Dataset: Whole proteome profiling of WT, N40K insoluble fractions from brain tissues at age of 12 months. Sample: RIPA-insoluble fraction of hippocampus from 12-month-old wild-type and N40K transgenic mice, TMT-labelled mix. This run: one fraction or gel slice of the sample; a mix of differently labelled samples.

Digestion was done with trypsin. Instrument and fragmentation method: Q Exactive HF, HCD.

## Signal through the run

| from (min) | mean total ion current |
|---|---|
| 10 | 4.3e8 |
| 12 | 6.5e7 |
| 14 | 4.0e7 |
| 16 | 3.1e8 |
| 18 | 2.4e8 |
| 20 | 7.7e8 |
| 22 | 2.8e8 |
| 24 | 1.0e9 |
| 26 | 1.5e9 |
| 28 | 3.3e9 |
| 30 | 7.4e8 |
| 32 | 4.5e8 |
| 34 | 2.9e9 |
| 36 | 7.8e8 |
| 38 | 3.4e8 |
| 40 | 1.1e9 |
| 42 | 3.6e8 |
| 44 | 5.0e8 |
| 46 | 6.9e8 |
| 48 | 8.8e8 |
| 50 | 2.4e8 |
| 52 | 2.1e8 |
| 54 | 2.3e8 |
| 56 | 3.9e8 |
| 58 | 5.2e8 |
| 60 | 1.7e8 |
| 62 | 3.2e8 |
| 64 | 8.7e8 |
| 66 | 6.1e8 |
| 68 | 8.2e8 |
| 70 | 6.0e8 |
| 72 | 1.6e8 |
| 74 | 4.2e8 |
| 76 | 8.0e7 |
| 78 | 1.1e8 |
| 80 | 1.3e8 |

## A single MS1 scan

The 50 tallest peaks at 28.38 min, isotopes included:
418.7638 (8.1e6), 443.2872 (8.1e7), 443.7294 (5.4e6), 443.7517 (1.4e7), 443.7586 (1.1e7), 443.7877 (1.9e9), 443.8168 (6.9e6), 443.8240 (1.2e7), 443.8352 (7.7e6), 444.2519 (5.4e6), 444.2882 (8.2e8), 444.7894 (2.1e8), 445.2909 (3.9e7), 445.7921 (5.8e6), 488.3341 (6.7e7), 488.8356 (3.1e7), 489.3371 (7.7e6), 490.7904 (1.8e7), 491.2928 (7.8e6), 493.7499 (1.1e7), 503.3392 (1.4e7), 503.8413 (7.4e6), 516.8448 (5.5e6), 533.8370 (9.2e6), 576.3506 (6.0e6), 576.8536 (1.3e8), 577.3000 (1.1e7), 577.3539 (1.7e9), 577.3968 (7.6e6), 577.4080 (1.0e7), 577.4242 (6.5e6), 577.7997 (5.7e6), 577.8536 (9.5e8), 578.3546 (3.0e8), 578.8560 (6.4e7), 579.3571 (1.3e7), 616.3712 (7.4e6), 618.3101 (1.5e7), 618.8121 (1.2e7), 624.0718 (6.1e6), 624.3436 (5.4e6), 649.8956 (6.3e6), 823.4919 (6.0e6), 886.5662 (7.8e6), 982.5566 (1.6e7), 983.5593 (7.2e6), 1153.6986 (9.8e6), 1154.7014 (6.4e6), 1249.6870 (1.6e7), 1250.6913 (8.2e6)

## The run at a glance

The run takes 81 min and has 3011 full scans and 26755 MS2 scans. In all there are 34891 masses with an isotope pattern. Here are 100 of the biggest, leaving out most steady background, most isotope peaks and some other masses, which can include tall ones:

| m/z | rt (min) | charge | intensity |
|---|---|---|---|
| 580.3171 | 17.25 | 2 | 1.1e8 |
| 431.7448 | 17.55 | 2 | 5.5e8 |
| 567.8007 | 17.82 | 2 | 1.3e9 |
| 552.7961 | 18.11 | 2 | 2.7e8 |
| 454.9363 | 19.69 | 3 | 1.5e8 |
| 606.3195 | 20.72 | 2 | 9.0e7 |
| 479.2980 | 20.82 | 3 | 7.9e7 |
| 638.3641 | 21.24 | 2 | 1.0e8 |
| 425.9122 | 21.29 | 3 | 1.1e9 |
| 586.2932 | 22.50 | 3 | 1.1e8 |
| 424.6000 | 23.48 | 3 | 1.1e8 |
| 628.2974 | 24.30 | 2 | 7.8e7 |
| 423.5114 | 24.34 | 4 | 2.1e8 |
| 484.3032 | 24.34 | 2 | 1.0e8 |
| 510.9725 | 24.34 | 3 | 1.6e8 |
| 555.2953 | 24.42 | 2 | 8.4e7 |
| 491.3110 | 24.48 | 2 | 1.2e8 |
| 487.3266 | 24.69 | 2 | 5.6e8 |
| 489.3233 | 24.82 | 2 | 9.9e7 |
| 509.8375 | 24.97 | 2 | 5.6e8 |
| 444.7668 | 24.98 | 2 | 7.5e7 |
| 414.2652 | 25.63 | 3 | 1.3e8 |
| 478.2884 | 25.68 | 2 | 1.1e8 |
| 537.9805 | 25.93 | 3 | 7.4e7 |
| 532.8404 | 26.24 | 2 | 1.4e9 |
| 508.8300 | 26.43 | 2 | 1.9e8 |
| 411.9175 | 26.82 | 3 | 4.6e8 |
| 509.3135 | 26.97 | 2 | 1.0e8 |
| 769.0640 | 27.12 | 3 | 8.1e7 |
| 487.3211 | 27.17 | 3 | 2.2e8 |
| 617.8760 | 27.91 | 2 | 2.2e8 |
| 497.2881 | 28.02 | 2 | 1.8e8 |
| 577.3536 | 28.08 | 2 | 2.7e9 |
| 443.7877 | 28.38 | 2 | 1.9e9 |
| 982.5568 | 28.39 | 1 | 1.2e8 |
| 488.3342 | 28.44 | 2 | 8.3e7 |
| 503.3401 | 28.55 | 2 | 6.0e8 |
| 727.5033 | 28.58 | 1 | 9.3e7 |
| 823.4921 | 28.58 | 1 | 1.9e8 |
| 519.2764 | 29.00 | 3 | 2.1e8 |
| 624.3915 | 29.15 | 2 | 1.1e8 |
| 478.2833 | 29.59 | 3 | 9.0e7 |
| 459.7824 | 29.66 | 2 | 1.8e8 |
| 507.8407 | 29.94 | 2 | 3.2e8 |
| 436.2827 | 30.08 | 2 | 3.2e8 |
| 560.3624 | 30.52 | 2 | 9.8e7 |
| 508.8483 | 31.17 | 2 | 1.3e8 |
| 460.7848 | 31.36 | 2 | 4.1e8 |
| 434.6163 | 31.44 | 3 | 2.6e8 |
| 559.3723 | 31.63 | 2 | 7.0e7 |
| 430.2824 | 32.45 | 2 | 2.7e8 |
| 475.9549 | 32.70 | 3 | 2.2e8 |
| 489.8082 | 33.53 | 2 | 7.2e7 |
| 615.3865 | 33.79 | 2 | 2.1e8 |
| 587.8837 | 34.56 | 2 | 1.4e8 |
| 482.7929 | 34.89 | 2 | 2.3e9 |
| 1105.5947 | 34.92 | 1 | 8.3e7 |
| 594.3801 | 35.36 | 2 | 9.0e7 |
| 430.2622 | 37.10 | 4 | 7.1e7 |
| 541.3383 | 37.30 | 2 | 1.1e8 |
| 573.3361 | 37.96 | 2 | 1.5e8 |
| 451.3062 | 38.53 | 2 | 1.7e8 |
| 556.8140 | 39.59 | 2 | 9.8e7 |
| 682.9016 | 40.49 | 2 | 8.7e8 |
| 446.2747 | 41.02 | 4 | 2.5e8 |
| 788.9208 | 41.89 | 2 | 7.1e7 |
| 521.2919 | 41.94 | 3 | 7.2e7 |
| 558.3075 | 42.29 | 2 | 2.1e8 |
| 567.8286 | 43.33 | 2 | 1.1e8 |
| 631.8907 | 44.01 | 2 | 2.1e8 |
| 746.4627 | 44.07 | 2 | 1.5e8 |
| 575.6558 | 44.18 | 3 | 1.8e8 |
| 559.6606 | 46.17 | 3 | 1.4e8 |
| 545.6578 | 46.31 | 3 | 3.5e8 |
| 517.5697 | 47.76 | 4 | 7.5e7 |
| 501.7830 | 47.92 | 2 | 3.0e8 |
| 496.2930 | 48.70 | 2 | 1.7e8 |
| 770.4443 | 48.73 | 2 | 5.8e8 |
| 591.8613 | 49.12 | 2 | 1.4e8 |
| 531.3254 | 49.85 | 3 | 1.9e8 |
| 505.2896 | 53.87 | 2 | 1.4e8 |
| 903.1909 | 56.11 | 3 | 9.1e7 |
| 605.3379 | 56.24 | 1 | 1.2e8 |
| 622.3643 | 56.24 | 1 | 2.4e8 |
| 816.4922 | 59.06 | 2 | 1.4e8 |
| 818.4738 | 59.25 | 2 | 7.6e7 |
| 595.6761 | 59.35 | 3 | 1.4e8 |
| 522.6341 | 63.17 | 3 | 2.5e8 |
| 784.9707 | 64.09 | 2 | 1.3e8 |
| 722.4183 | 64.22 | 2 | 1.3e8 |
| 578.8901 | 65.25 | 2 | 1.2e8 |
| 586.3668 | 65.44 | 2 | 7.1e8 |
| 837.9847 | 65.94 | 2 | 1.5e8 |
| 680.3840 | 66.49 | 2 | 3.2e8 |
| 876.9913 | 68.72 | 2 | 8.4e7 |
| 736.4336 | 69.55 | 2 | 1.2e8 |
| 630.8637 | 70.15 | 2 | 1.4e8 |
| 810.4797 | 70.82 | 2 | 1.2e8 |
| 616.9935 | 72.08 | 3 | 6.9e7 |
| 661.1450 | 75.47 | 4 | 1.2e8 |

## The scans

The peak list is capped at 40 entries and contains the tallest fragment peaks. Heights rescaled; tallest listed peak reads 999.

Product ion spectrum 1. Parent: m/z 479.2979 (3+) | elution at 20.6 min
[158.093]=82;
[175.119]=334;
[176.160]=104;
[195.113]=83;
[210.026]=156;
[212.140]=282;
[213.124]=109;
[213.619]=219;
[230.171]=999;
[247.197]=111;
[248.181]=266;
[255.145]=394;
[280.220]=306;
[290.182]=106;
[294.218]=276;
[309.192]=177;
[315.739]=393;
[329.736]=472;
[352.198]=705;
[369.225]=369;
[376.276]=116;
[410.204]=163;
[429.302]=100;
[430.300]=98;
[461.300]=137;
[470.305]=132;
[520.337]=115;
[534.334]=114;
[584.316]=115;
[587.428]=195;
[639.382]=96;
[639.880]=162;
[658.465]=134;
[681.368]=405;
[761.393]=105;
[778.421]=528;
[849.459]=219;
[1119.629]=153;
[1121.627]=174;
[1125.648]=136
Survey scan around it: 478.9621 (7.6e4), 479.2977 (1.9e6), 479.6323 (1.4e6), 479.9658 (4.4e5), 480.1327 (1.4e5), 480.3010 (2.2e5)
Likeliest peptide: [TMT6plex]-K[TMT6plex]APPSQPPR [very strong, 99%]
Protein: Contactin-1 (Cntn1, P12960)
Identified fragments: [(175.119, "y1"), (369.225, "y3"), (584.316, "y5"), (681.368, "y6"), (778.421, "y7"), (849.459, "y8"), (587.428, "b1"), (294.218, "b1^2+"), (658.465, "b2"), (329.736, "b2^2+"), (470.305, "b5^2+"), (534.334, "b6^2+"), (158.093, "y1-NH3"), (255.145, "y2-NH3"), (352.198, "y3-NH3"), (761.393, "y7-NH3"), (461.300, "b5-H2O^2+"), (195.113, "int. PP"), (410.204, "int. PPSQ"), (230.171, "tag ion")]

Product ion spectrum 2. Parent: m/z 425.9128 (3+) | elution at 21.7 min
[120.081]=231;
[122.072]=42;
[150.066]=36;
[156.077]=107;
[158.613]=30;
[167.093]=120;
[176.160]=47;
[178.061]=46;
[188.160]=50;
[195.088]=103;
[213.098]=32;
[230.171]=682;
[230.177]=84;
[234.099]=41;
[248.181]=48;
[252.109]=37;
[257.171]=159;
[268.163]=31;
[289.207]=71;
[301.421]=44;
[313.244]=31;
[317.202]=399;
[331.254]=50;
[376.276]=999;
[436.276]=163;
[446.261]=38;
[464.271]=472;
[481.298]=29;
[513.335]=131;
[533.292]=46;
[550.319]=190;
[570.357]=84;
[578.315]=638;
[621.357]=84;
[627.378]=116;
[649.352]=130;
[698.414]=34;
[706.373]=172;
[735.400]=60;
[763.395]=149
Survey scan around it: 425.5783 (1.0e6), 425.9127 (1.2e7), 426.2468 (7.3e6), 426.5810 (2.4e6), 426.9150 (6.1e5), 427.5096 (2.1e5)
Likeliest peptide: [TMT6plex]-SFNAGGHK[TMT6plex] [very strong, 99%]
Protein: Non-selective voltage-gated ion channel VDAC2 (Vdac2, Q60930)
Identified fragments: [(376.276, "y1"), (513.335, "y2"), (257.171, "y2^2+"), (570.357, "y3"), (627.378, "y4"), (698.414, "y5"), (317.202, "b1"), (464.271, "b2"), (578.315, "b3"), (649.352, "b4"), (706.373, "b5"), (763.395, "b6"), (446.261, "b2-H2O"), (289.207, "a1"), (436.276, "a2"), (550.319, "a3"), (621.357, "a4"), (735.400, "a6"), (167.093, "int. GH-CO"), (195.088, "int. GH"), (252.109, "int. GGH"), (120.081, "imm F"), (230.171, "tag ion")]

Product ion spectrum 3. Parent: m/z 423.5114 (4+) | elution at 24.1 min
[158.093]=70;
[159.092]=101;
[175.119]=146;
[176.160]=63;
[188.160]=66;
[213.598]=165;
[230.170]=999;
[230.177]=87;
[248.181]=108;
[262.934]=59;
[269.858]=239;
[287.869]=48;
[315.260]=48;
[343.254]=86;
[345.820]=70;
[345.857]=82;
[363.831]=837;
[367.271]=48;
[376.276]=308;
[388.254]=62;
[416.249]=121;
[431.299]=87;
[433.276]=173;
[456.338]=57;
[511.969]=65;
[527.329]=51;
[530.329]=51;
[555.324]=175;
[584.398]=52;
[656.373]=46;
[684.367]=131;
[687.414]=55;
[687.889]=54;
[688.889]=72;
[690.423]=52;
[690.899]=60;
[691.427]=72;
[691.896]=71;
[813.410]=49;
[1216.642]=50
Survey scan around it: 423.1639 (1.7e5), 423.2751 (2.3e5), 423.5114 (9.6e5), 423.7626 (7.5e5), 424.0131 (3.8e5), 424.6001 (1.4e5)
Likeliest peptide: [TMT6plex]-WREEQK[TMT6plex]K[TMT6plex] [very strong, 99%]
Protein: Clathrin light chain B (Cltb, Q6IRU5) (or a close relative)
Identified fragments: [(376.276, "y1"), (367.271, "y2^2+"), (431.299, "y3^2+"), (287.869, "y3^3+"), (416.249, "b1"), (555.324, "b2-NH3"), (684.367, "b3-NH3"), (813.410, "b4-NH3"), (388.254, "a1"), (159.092, "imm W"), (230.170, "tag ion")]

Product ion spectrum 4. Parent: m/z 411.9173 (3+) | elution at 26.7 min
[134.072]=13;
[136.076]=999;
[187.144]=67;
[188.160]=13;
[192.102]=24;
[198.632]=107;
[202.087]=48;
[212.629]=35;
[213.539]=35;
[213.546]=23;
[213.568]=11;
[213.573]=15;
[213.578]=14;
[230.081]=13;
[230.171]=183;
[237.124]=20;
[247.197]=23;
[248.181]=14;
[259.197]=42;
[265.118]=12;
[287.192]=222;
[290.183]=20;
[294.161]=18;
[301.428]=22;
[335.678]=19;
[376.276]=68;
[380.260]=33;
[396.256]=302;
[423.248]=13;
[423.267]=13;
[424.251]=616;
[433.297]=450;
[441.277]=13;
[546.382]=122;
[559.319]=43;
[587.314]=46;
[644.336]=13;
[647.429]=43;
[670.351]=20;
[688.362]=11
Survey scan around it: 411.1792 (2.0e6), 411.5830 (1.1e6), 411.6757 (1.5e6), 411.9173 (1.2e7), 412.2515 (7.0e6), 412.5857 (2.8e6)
Likeliest peptide: [TMT6plex]-GHYTIGK[TMT6plex] [very strong, 99%]
Protein: Tubulin alpha-1B chain (Tuba1b, P05213) (or a close relative)
Identified fragments: [(376.276, "y1"), (433.297, "y2"), (546.382, "y3"), (647.429, "y4"), (287.192, "b1"), (424.251, "b2"), (212.629, "b2^2+"), (587.314, "b3"), (294.161, "b3^2+"), (688.362, "b4"), (670.351, "b4-H2O"), (335.678, "b4-H2O^2+"), (259.197, "a1"), (396.256, "a2"), (559.319, "a3"), (237.124, "int. YT-CO"), (265.118, "int. YT"), (136.076, "imm Y"), (230.171, "tag ion")]

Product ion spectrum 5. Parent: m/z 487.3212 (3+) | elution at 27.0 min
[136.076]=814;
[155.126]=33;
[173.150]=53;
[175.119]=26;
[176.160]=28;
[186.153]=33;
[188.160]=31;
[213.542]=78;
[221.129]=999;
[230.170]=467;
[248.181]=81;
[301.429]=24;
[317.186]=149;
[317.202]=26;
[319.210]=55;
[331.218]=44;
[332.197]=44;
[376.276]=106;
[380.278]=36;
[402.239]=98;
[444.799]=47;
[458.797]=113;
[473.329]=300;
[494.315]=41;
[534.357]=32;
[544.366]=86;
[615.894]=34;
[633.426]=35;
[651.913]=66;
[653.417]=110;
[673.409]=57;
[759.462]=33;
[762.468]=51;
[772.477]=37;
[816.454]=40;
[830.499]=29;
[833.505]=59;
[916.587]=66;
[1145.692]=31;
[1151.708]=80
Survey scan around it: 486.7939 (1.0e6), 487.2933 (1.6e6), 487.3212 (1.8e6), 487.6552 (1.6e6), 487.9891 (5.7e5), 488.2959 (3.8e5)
Likeliest peptide: [TMT6plex]-TK[TMT6plex]VEAPK[TMT6plex] [very strong, 99%]
Protein: Neurofilament medium polypeptide (Nefm, P08553)
Identified fragments: [(376.276, "y1"), (473.329, "y2"), (544.366, "y3"), (673.409, "y4"), (772.477, "y5"), (331.218, "b1"), (916.587, "b4"), (458.797, "b4^2+"), (494.315, "b5^2+"), (230.170, "tag ion")]

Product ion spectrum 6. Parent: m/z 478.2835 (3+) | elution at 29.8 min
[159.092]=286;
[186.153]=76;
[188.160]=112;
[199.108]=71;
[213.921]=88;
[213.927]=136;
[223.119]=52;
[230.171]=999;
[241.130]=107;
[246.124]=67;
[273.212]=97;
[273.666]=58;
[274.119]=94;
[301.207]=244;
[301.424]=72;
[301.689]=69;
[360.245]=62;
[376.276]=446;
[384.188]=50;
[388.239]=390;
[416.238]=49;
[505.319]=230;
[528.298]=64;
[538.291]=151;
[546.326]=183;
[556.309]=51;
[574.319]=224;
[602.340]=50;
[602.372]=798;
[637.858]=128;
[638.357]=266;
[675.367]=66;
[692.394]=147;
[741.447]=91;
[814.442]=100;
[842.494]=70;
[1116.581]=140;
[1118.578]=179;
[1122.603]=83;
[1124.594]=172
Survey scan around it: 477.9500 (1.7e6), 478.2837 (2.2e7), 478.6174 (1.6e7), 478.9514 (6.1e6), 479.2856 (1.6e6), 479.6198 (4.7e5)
Likeliest peptide: [TMT6plex]-ASWTRPEK[TMT6plex] [very strong, 99%]
Protein: Neural cell adhesion molecule 1 (Ncam1, A0A0A6YY91)
Identified fragments: [(376.276, "y1"), (505.319, "y2"), (602.372, "y3"), (301.689, "y3^2+"), (301.207, "b1"), (388.239, "b2"), (574.319, "b3"), (675.367, "b4"), (416.238, "b5^2+"), (741.447, "y4-NH3"), (842.494, "y5-NH3"), (556.309, "b3-H2O"), (814.442, "b5-NH3"), (273.212, "a1"), (360.245, "a2"), (546.326, "a3"), (246.124, "int. SW-CO"), (274.119, "int. SW"), (159.092, "imm W"), (230.171, "tag ion")]

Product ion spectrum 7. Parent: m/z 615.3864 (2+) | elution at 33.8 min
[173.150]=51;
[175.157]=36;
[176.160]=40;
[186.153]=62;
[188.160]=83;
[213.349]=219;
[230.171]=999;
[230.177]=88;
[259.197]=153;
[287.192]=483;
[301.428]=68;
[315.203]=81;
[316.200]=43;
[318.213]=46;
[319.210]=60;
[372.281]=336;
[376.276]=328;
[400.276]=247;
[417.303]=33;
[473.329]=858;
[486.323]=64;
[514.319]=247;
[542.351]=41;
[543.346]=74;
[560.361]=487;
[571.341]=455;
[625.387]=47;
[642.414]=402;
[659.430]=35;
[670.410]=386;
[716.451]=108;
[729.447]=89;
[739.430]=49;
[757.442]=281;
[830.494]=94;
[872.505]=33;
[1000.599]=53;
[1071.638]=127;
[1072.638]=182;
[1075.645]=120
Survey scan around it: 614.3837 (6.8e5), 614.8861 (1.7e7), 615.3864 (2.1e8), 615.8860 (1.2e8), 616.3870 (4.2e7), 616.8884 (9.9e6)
Likeliest peptide: [TMT6plex]-GINGVSPK[TMT6plex] [very strong, 99%]
Protein: Large ribosomal subunit protein uL30 (Rpl7, P14148)
Identified fragments: [(376.276, "y1"), (473.329, "y2"), (560.361, "y3"), (659.430, "y4"), (716.451, "y5"), (830.494, "y6"), (287.192, "b1"), (400.276, "b2"), (514.319, "b3"), (571.341, "b4"), (670.410, "b5"), (757.442, "b6"), (542.351, "y3-H2O"), (739.430, "b6-H2O"), (259.197, "a1"), (372.281, "a2"), (486.323, "a3"), (543.346, "a4"), (642.414, "a5"), (729.447, "a6"), (230.171, "tag ion")]

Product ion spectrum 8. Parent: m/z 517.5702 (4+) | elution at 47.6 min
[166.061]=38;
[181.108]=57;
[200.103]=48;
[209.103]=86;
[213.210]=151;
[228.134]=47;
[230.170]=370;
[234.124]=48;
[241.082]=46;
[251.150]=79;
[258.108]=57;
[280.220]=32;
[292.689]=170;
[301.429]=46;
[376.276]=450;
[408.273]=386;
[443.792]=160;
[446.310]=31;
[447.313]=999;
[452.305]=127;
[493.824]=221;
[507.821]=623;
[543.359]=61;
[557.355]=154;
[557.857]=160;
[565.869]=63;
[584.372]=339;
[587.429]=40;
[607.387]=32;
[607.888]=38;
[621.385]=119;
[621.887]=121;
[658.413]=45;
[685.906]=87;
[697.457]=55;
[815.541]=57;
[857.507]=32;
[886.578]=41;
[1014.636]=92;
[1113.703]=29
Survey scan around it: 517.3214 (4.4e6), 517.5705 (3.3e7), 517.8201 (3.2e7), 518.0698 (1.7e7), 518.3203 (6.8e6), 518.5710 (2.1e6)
Likeliest peptide: [TMT6plex]-K[TMT6plex]LDAQVQELHAK[TMT6plex] [very strong, 99%]
Protein: Myosin-10 (Myh10, Q61879)
Identified fragments: [(376.276, "y1"), (447.313, "y2"), (584.372, "y3"), (292.689, "y3^2+"), (697.457, "y4"), (587.429, "b1"), (815.541, "b3"), (408.273, "b3^2+"), (886.578, "b4"), (443.792, "b4^2+"), (1014.636, "b5"), (507.821, "b5^2+"), (1113.703, "b6"), (557.355, "b6^2+"), (621.385, "b7^2+"), (685.906, "b8^2+"), (181.108, "int. HA-CO"), (200.103, "int. AQ"), (209.103, "int. HA"), (228.134, "int. QV"), (251.150, "int. LH"), (258.108, "int. QE"), (230.170, "tag ion"), (557.857, "b6^2+ isotope"), (621.887, "b7^2+ isotope")]

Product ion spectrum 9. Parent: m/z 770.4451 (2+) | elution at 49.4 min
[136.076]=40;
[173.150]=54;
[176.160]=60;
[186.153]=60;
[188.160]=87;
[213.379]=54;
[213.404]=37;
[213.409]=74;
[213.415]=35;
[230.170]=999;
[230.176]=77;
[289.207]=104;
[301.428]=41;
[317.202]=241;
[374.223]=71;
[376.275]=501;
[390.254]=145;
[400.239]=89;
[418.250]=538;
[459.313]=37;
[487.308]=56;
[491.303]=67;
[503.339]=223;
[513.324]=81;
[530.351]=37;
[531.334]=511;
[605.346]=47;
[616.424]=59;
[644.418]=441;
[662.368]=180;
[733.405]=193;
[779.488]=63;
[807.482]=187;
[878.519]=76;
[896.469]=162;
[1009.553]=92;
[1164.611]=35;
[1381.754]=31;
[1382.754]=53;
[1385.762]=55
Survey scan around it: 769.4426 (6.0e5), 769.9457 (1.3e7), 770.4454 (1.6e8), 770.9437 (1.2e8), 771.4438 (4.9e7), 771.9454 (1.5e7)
Likeliest peptide: [TMT6plex]-STILYAGNDK[TMT6plex] [very strong, 99%]
Protein: Neurotrimin (Ntm, Q99PJ0)
Identified fragments: [(376.275, "y1"), (491.303, "y2"), (605.346, "y3"), (662.368, "y4"), (733.405, "y5"), (896.469, "y6"), (1009.553, "y7"), (317.202, "b1"), (418.250, "b2"), (531.334, "b3"), (644.418, "b4"), (807.482, "b5"), (878.519, "b6"), (1164.611, "b9"), (400.239, "b2-H2O"), (513.324, "b3-H2O"), (289.207, "a1"), (390.254, "a2"), (503.339, "a3"), (616.424, "a4"), (779.488, "a5"), (136.076, "imm Y"), (230.170, "tag ion")]

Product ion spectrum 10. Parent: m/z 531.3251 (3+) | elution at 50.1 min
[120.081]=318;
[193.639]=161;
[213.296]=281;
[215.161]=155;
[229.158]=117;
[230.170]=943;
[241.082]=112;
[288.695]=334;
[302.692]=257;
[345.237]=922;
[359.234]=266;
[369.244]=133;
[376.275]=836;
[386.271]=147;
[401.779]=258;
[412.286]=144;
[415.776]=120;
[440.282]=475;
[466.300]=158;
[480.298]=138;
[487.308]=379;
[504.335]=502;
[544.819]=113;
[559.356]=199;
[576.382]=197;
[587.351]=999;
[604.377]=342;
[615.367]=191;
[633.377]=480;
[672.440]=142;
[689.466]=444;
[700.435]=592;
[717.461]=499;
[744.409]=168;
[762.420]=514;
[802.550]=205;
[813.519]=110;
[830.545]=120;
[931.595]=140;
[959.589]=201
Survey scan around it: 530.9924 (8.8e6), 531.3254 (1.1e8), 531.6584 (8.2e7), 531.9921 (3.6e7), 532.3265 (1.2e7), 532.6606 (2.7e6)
Likeliest peptide: [TMT6plex]-RAFLIEEQK[TMT6plex] [very strong, 99%]
Protein: Large ribosomal subunit protein eL34 (Rpl34, Q9D1R9)
Identified fragments: [(376.275, "y1"), (504.335, "y2"), (633.377, "y3"), (762.420, "y4"), (386.271, "b1"), (193.639, "b1^2+"), (229.158, "b2^2+"), (604.377, "b3"), (302.692, "b3^2+"), (717.461, "b4"), (359.234, "b4^2+"), (830.545, "b5"), (415.776, "b5^2+"), (959.589, "b6"), (480.298, "b6^2+"), (544.819, "b7^2+"), (487.308, "y2-NH3"), (615.367, "y3-H2O"), (744.409, "y4-H2O"), (440.282, "b2-NH3"), (587.351, "b3-NH3"), (700.435, "b4-NH3"), (813.519, "b5-NH3"), (576.382, "a3"), (689.466, "a4"), (802.550, "a5"), (931.595, "a6"), (120.081, "imm F"), (230.170, "tag ion")]

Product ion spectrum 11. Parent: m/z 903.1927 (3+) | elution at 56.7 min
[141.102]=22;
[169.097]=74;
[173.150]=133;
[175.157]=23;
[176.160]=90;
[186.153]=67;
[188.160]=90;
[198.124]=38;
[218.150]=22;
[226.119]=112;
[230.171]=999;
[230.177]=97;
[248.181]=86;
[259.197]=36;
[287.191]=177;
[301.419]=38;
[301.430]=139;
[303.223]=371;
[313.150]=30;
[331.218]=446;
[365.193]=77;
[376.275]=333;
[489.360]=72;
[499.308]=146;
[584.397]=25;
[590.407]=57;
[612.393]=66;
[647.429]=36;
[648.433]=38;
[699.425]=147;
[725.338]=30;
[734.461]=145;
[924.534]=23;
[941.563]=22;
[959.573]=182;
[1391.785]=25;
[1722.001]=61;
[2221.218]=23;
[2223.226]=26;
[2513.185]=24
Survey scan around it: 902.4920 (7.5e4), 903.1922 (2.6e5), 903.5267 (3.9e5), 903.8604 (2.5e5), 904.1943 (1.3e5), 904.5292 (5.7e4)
Likeliest peptide: [TMT6plex]-TPALSPQRPLTTQQPQSGTLK[TMT6plex] [very strong, 99%]
Protein: Synapsin-2 (Syn2, Q64332)
Identified fragments: [(376.275, "y1"), (489.360, "y2"), (590.407, "y3"), (647.429, "y4"), (734.461, "y5"), (959.573, "y7"), (331.218, "b1"), (499.308, "b3"), (612.393, "b4"), (699.425, "b5"), (924.534, "b7"), (287.191, "y3-NH3^2+"), (941.563, "y7-H2O"), (303.223, "a1"), (584.397, "a4"), (141.102, "int. PA-CO"), (169.097, "int. PA"), (198.124, "int. PQ-CO"), (226.119, "int. PQ"), (313.150, "int. SPQ"), (230.171, "tag ion")]

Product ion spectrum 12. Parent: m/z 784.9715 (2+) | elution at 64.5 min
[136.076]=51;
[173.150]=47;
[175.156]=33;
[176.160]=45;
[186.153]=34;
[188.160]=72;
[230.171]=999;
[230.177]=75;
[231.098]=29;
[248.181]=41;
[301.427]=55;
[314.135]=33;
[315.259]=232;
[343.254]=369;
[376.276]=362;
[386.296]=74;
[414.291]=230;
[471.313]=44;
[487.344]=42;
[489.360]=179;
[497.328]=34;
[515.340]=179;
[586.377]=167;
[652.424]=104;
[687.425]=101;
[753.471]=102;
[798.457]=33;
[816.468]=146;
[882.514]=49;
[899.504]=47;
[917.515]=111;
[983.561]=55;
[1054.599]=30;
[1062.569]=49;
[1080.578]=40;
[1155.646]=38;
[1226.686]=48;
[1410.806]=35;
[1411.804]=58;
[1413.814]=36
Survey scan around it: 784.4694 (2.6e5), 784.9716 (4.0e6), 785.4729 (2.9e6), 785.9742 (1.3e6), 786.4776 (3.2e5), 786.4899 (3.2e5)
Likeliest peptide: [TMT6plex]-LATATETYIK[TMT6plex] [very strong, 99%]
Protein: Unconventional myosin-Va (Myo5a, Q99104)
Identified fragments: [(376.276, "y1"), (489.360, "y2"), (652.424, "y3"), (753.471, "y4"), (882.514, "y5"), (983.561, "y6"), (1054.599, "y7"), (1155.646, "y8"), (1226.686, "y9"), (343.254, "b1"), (414.291, "b2"), (515.340, "b3"), (586.377, "b4"), (687.425, "b5"), (816.468, "b6"), (917.515, "b7"), (1080.578, "b8"), (497.328, "b3-H2O"), (798.457, "b6-H2O"), (899.504, "b7-H2O"), (1062.569, "b8-H2O"), (315.259, "a1"), (386.296, "a2"), (487.344, "a3"), (231.098, "int. TE"), (136.076, "imm Y"), (230.171, "tag ion")]

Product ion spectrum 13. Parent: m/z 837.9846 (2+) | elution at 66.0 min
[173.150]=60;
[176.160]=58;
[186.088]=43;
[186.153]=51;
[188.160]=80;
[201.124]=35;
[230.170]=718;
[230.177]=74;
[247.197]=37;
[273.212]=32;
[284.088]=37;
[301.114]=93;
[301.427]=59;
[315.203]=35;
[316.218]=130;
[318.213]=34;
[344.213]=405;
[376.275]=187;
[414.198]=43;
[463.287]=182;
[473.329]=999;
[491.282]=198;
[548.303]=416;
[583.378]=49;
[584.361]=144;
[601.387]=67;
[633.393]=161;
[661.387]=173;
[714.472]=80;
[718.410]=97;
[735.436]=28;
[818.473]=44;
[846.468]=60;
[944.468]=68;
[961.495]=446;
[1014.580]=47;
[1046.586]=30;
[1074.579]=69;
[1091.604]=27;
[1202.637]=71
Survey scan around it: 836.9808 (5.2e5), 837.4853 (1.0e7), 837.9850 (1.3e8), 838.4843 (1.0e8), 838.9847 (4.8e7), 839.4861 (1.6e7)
Likeliest peptide: [TMT6plex]-NFGIGQDIQPK[TMT6plex] [very strong, 99%]
Protein: Large ribosomal subunit protein eL8 (Rpl7a, P12970)
Identified fragments: [(376.275, "y1"), (473.329, "y2"), (601.387, "y3"), (714.472, "y4"), (1014.580, "y7"), (344.213, "b1"), (491.282, "b2"), (548.303, "b3"), (661.387, "b4"), (718.410, "b5"), (846.468, "b6"), (961.495, "b7"), (1074.579, "b8"), (1202.637, "b9"), (583.378, "y3-H2O"), (584.361, "y3-NH3"), (944.468, "b7-NH3"), (316.218, "a1"), (463.287, "a2"), (633.393, "a4"), (818.473, "a6"), (1046.586, "a8"), (186.088, "int. GQ"), (301.114, "int. GQD"), (414.198, "int. IGQD"), (230.170, "tag ion")]

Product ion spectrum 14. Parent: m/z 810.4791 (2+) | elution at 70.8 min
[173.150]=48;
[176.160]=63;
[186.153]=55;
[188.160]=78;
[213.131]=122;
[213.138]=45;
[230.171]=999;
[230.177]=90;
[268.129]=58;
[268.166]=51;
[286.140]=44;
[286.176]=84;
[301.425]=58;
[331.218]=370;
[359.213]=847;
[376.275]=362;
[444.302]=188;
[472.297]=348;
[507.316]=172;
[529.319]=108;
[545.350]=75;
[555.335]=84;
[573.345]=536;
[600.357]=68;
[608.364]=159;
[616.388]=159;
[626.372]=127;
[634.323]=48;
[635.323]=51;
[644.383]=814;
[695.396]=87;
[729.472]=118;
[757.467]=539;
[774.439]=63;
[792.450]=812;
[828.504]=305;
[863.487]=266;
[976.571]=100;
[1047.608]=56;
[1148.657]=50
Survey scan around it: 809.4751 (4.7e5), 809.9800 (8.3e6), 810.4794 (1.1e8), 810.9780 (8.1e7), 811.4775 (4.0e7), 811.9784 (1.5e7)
Likeliest peptide: [TMT6plex]-EITALAPSTMK[TMT6plex] [very strong, 99%]
Protein: Actin, cytoplasmic 1 (Actb, P60710) (or a close relative)
Identified fragments: [(376.275, "y1"), (507.316, "y2"), (608.364, "y3"), (695.396, "y4"), (792.450, "y5"), (863.487, "y6"), (976.571, "y7"), (1047.608, "y8"), (1148.657, "y9"), (359.213, "b1"), (472.297, "b2"), (573.345, "b3"), (644.383, "b4"), (757.467, "b5"), (828.504, "b6"), (774.439, "y5-H2O"), (555.335, "b3-H2O"), (626.372, "b4-H2O"), (331.218, "a1"), (444.302, "a2"), (545.350, "a3"), (616.388, "a4"), (729.472, "a5"), (268.129, "int. PST-H2O"), (268.166, "int. ITA-H2O"), (286.140, "int. PST"), (286.176, "int. ITA"), (230.171, "tag ion")]

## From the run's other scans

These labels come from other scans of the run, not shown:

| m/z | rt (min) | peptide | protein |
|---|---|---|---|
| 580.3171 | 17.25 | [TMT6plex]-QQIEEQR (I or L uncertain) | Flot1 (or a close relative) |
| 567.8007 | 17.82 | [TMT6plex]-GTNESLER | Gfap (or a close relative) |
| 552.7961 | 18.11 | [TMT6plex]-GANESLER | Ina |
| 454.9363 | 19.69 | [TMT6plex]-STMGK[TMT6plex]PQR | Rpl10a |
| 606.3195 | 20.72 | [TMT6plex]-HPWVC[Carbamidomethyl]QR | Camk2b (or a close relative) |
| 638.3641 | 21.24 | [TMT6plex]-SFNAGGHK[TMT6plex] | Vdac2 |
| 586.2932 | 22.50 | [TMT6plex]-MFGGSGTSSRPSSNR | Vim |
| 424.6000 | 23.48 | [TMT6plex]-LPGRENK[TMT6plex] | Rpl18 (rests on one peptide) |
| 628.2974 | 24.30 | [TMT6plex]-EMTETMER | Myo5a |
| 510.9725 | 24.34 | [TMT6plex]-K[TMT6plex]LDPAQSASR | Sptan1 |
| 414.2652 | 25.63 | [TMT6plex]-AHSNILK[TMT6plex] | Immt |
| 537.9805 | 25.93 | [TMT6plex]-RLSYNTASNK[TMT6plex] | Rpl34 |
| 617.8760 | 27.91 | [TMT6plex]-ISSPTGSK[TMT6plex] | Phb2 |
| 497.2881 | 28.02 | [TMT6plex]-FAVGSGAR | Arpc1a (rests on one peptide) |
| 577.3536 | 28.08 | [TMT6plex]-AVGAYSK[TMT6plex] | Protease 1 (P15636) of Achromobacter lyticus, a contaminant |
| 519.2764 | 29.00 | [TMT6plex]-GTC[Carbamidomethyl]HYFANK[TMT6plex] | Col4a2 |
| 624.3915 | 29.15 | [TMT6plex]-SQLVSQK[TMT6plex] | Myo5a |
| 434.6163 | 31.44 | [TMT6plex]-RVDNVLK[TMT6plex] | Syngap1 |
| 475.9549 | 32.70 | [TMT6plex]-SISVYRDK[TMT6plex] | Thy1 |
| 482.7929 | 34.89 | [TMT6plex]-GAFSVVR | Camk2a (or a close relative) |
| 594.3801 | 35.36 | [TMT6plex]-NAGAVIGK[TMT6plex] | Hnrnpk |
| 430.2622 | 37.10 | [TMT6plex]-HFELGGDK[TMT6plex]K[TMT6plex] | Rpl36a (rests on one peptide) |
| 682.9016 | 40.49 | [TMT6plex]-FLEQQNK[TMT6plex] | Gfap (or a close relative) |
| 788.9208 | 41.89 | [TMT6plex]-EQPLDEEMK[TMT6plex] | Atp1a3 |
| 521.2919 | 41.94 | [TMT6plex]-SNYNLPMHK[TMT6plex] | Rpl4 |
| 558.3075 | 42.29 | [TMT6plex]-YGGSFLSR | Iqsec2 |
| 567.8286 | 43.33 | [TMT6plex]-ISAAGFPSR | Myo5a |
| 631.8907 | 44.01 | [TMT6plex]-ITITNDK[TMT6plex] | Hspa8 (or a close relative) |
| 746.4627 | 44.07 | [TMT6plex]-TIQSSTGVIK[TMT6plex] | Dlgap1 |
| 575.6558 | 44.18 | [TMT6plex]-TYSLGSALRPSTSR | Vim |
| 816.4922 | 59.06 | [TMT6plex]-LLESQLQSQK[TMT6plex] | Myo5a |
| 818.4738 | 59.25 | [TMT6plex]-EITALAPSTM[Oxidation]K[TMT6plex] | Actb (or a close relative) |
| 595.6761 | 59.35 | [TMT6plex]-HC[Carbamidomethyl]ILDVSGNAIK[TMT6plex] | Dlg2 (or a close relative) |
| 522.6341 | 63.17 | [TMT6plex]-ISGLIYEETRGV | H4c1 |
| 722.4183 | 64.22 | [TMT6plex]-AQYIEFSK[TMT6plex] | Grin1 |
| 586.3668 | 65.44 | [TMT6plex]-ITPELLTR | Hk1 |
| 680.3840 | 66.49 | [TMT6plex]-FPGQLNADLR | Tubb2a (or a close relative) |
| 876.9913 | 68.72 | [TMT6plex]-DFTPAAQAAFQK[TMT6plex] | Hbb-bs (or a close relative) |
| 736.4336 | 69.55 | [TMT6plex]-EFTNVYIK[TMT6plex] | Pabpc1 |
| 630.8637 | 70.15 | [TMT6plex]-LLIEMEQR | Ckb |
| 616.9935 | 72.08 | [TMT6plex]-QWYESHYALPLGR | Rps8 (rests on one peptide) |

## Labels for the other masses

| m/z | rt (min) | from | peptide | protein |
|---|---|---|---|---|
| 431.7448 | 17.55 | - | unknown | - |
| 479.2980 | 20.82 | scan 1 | [TMT6plex]-K[TMT6plex]APPSQPPR | Cntn1 |
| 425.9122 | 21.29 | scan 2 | [TMT6plex]-SFNAGGHK[TMT6plex] | Vdac2 |
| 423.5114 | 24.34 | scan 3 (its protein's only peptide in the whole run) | [TMT6plex]-WREEQK[TMT6plex]K[TMT6plex] | Cltb (or a close relative) (rests on one peptide) |
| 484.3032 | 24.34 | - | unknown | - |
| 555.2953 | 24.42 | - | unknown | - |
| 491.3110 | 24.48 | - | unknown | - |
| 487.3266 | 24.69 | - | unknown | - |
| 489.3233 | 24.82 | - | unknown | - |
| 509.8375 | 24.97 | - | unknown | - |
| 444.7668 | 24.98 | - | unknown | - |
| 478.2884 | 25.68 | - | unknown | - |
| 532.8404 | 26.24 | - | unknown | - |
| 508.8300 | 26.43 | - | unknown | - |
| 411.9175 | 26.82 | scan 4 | [TMT6plex]-GHYTIGK[TMT6plex] | Tuba1b (or a close relative) |
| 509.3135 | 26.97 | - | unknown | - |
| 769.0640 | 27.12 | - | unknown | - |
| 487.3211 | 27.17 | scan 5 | [TMT6plex]-TK[TMT6plex]VEAPK[TMT6plex] | Nefm |
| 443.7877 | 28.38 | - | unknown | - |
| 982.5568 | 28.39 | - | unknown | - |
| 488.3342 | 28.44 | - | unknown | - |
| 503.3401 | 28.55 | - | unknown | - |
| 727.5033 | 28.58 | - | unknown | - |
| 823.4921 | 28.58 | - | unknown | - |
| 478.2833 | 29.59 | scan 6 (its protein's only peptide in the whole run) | [TMT6plex]-ASWTRPEK[TMT6plex] | Ncam1 (rests on one peptide) |
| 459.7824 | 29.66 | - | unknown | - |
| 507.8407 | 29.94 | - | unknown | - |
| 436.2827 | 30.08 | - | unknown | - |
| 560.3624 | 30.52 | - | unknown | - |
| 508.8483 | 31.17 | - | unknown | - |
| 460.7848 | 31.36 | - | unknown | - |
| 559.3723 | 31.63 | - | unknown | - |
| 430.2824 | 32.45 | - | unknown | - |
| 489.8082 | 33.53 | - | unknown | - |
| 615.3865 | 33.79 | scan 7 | [TMT6plex]-GINGVSPK[TMT6plex] | Rpl7 |
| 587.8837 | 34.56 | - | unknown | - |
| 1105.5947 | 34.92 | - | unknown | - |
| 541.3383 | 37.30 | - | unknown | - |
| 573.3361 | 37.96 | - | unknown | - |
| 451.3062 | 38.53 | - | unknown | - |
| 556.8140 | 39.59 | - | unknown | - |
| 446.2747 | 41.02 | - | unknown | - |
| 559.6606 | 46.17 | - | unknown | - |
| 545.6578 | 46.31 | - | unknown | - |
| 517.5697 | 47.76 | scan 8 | [TMT6plex]-K[TMT6plex]LDAQVQELHAK[TMT6plex] | Myh10 |
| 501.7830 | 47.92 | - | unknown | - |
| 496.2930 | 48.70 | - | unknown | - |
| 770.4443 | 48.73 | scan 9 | [TMT6plex]-STILYAGNDK[TMT6plex] | Ntm |
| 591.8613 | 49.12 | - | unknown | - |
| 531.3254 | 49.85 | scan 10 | [TMT6plex]-RAFLIEEQK[TMT6plex] | Rpl34 |
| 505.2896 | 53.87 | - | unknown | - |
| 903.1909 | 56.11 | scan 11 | [TMT6plex]-TPALSPQRPLTTQQPQSGTLK[TMT6plex] | Syn2 |
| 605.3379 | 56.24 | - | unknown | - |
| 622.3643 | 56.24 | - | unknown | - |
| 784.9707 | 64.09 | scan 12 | [TMT6plex]-LATATETYIK[TMT6plex] | Myo5a |
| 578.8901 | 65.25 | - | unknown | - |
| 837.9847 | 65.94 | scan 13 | [TMT6plex]-NFGIGQDIQPK[TMT6plex] | Rpl7a |
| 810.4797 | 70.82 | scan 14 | [TMT6plex]-EITALAPSTMK[TMT6plex] | Actb (or a close relative) |
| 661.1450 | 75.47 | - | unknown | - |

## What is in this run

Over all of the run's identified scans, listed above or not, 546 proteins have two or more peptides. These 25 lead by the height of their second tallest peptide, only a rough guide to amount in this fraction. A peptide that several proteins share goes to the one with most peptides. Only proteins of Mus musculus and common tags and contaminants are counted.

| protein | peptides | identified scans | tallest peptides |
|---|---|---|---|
| Glial fibrillary acidic protein (Gfap, P03995) | 7 | 50 | 1.3e9 8.7e8 1.1e6 |
| Tubulin alpha-1B chain (Tuba1b, P05213) (or a close relative) | 7 | 31 | 8.3e8 4.6e8 2.0e6 |
| Unconventional myosin-Va (Myo5a, Q99104) | 13 | 46 | 1.4e8 1.3e8 1.1e8 |
| Actin, cytoplasmic 1 (Actb, P60710) | 17 | 120 | 2.2e8 1.2e8 1.4e7 |
| Vimentin (Vim, P20152) | 5 | 32 | 1.8e8 1.1e8 2.6e7 |
| Large ribosomal subunit protein eL34 (Rpl34, Q9D1R9) | 3 | 23 | 1.9e8 7.4e7 1.1e6 |
| MICOS complex subunit Mic60 (Immt, Q8CAQ8) | 4 | 37 | 1.3e8 6.2e7 1.9e7 |
| Heat shock cognate 71 kDa protein (Hspa8, P63017) | 7 | 44 | 2.1e8 5.8e7 1.0e7 |
| IQ motif and SEC7 domain-containing protein 2 (Iqsec2, Q5DU25) | 4 | 14 | 2.1e8 5.8e7 1.1e6 |
| Neurotrimin (Ntm, Q99PJ0) | 3 | 41 | 5.8e8 5.1e7 3.1e5 |
| Voltage-dependent calcium channel subunit alpha-2/delta-1 (Cacna2d1, O08532) | 3 | 12 | 5.7e7 4.9e7 2.0e5 |
| Disks large homolog 2 (Dlg2, Q91XM9) | 9 | 29 | 1.4e8 4.2e7 3.8e6 |
| Alpha-internexin (Ina, P46660) | 4 | 11 | 2.7e8 4.2e7 4.7e5 |
| Pyruvate dehydrogenase E1 component subunit alpha, somatic form, mitochondrial (Pdha1, P35486) | 5 | 24 | 1.5e8 4.1e7 7.9e6 |
| Protease 1 (P15636, Achromobacter lyticus), a common contaminant | 10 | 50 | 2.7e9 3.7e7 2.4e7 |
| Histone H4 (H4c1, P62806) | 5 | 18 | 2.5e8 3.5e7 4.7e6 |
| Calcium/calmodulin-dependent protein kinase type II subunit beta (Camk2b, P28652) | 4 | 9 | 9.0e7 3.5e7 3.4e6 |
| Large ribosomal subunit protein uL30 (Rpl7, P14148) | 5 | 11 | 2.1e8 3.2e7 4.0e5 |
| Glutamate receptor ionotropic, NMDA 1 (Grin1, P35438) | 5 | 14 | 1.3e8 2.9e7 1.4e7 |
| Keratin, type I cytoskeletal 10 (KRT10, P13645, Homo sapiens), a common contaminant | 2 | 10 | 5.9e7 2.8e7 |
| Tubulin beta-2A chain (Tubb2a, Q7TMM9) | 6 | 30 | 3.2e8 2.4e7 2.7e6 |
| Myosin-10 (Myh10, Q61879) | 7 | 16 | 7.5e7 2.3e7 2.7e5 |
| Myelin proteolipid protein (Plp1, P60202) | 4 | 13 | 2.9e7 2.3e7 4.7e6 |
| Laminin subunit alpha-2 (Lama2, Q60675) | 7 | 21 | 2.8e7 2.0e7 9.6e6 |
| Vesicle-fusing ATPase (Nsf, P46460) | 6 | 19 | 5.6e7 1.8e7 1.6e6 |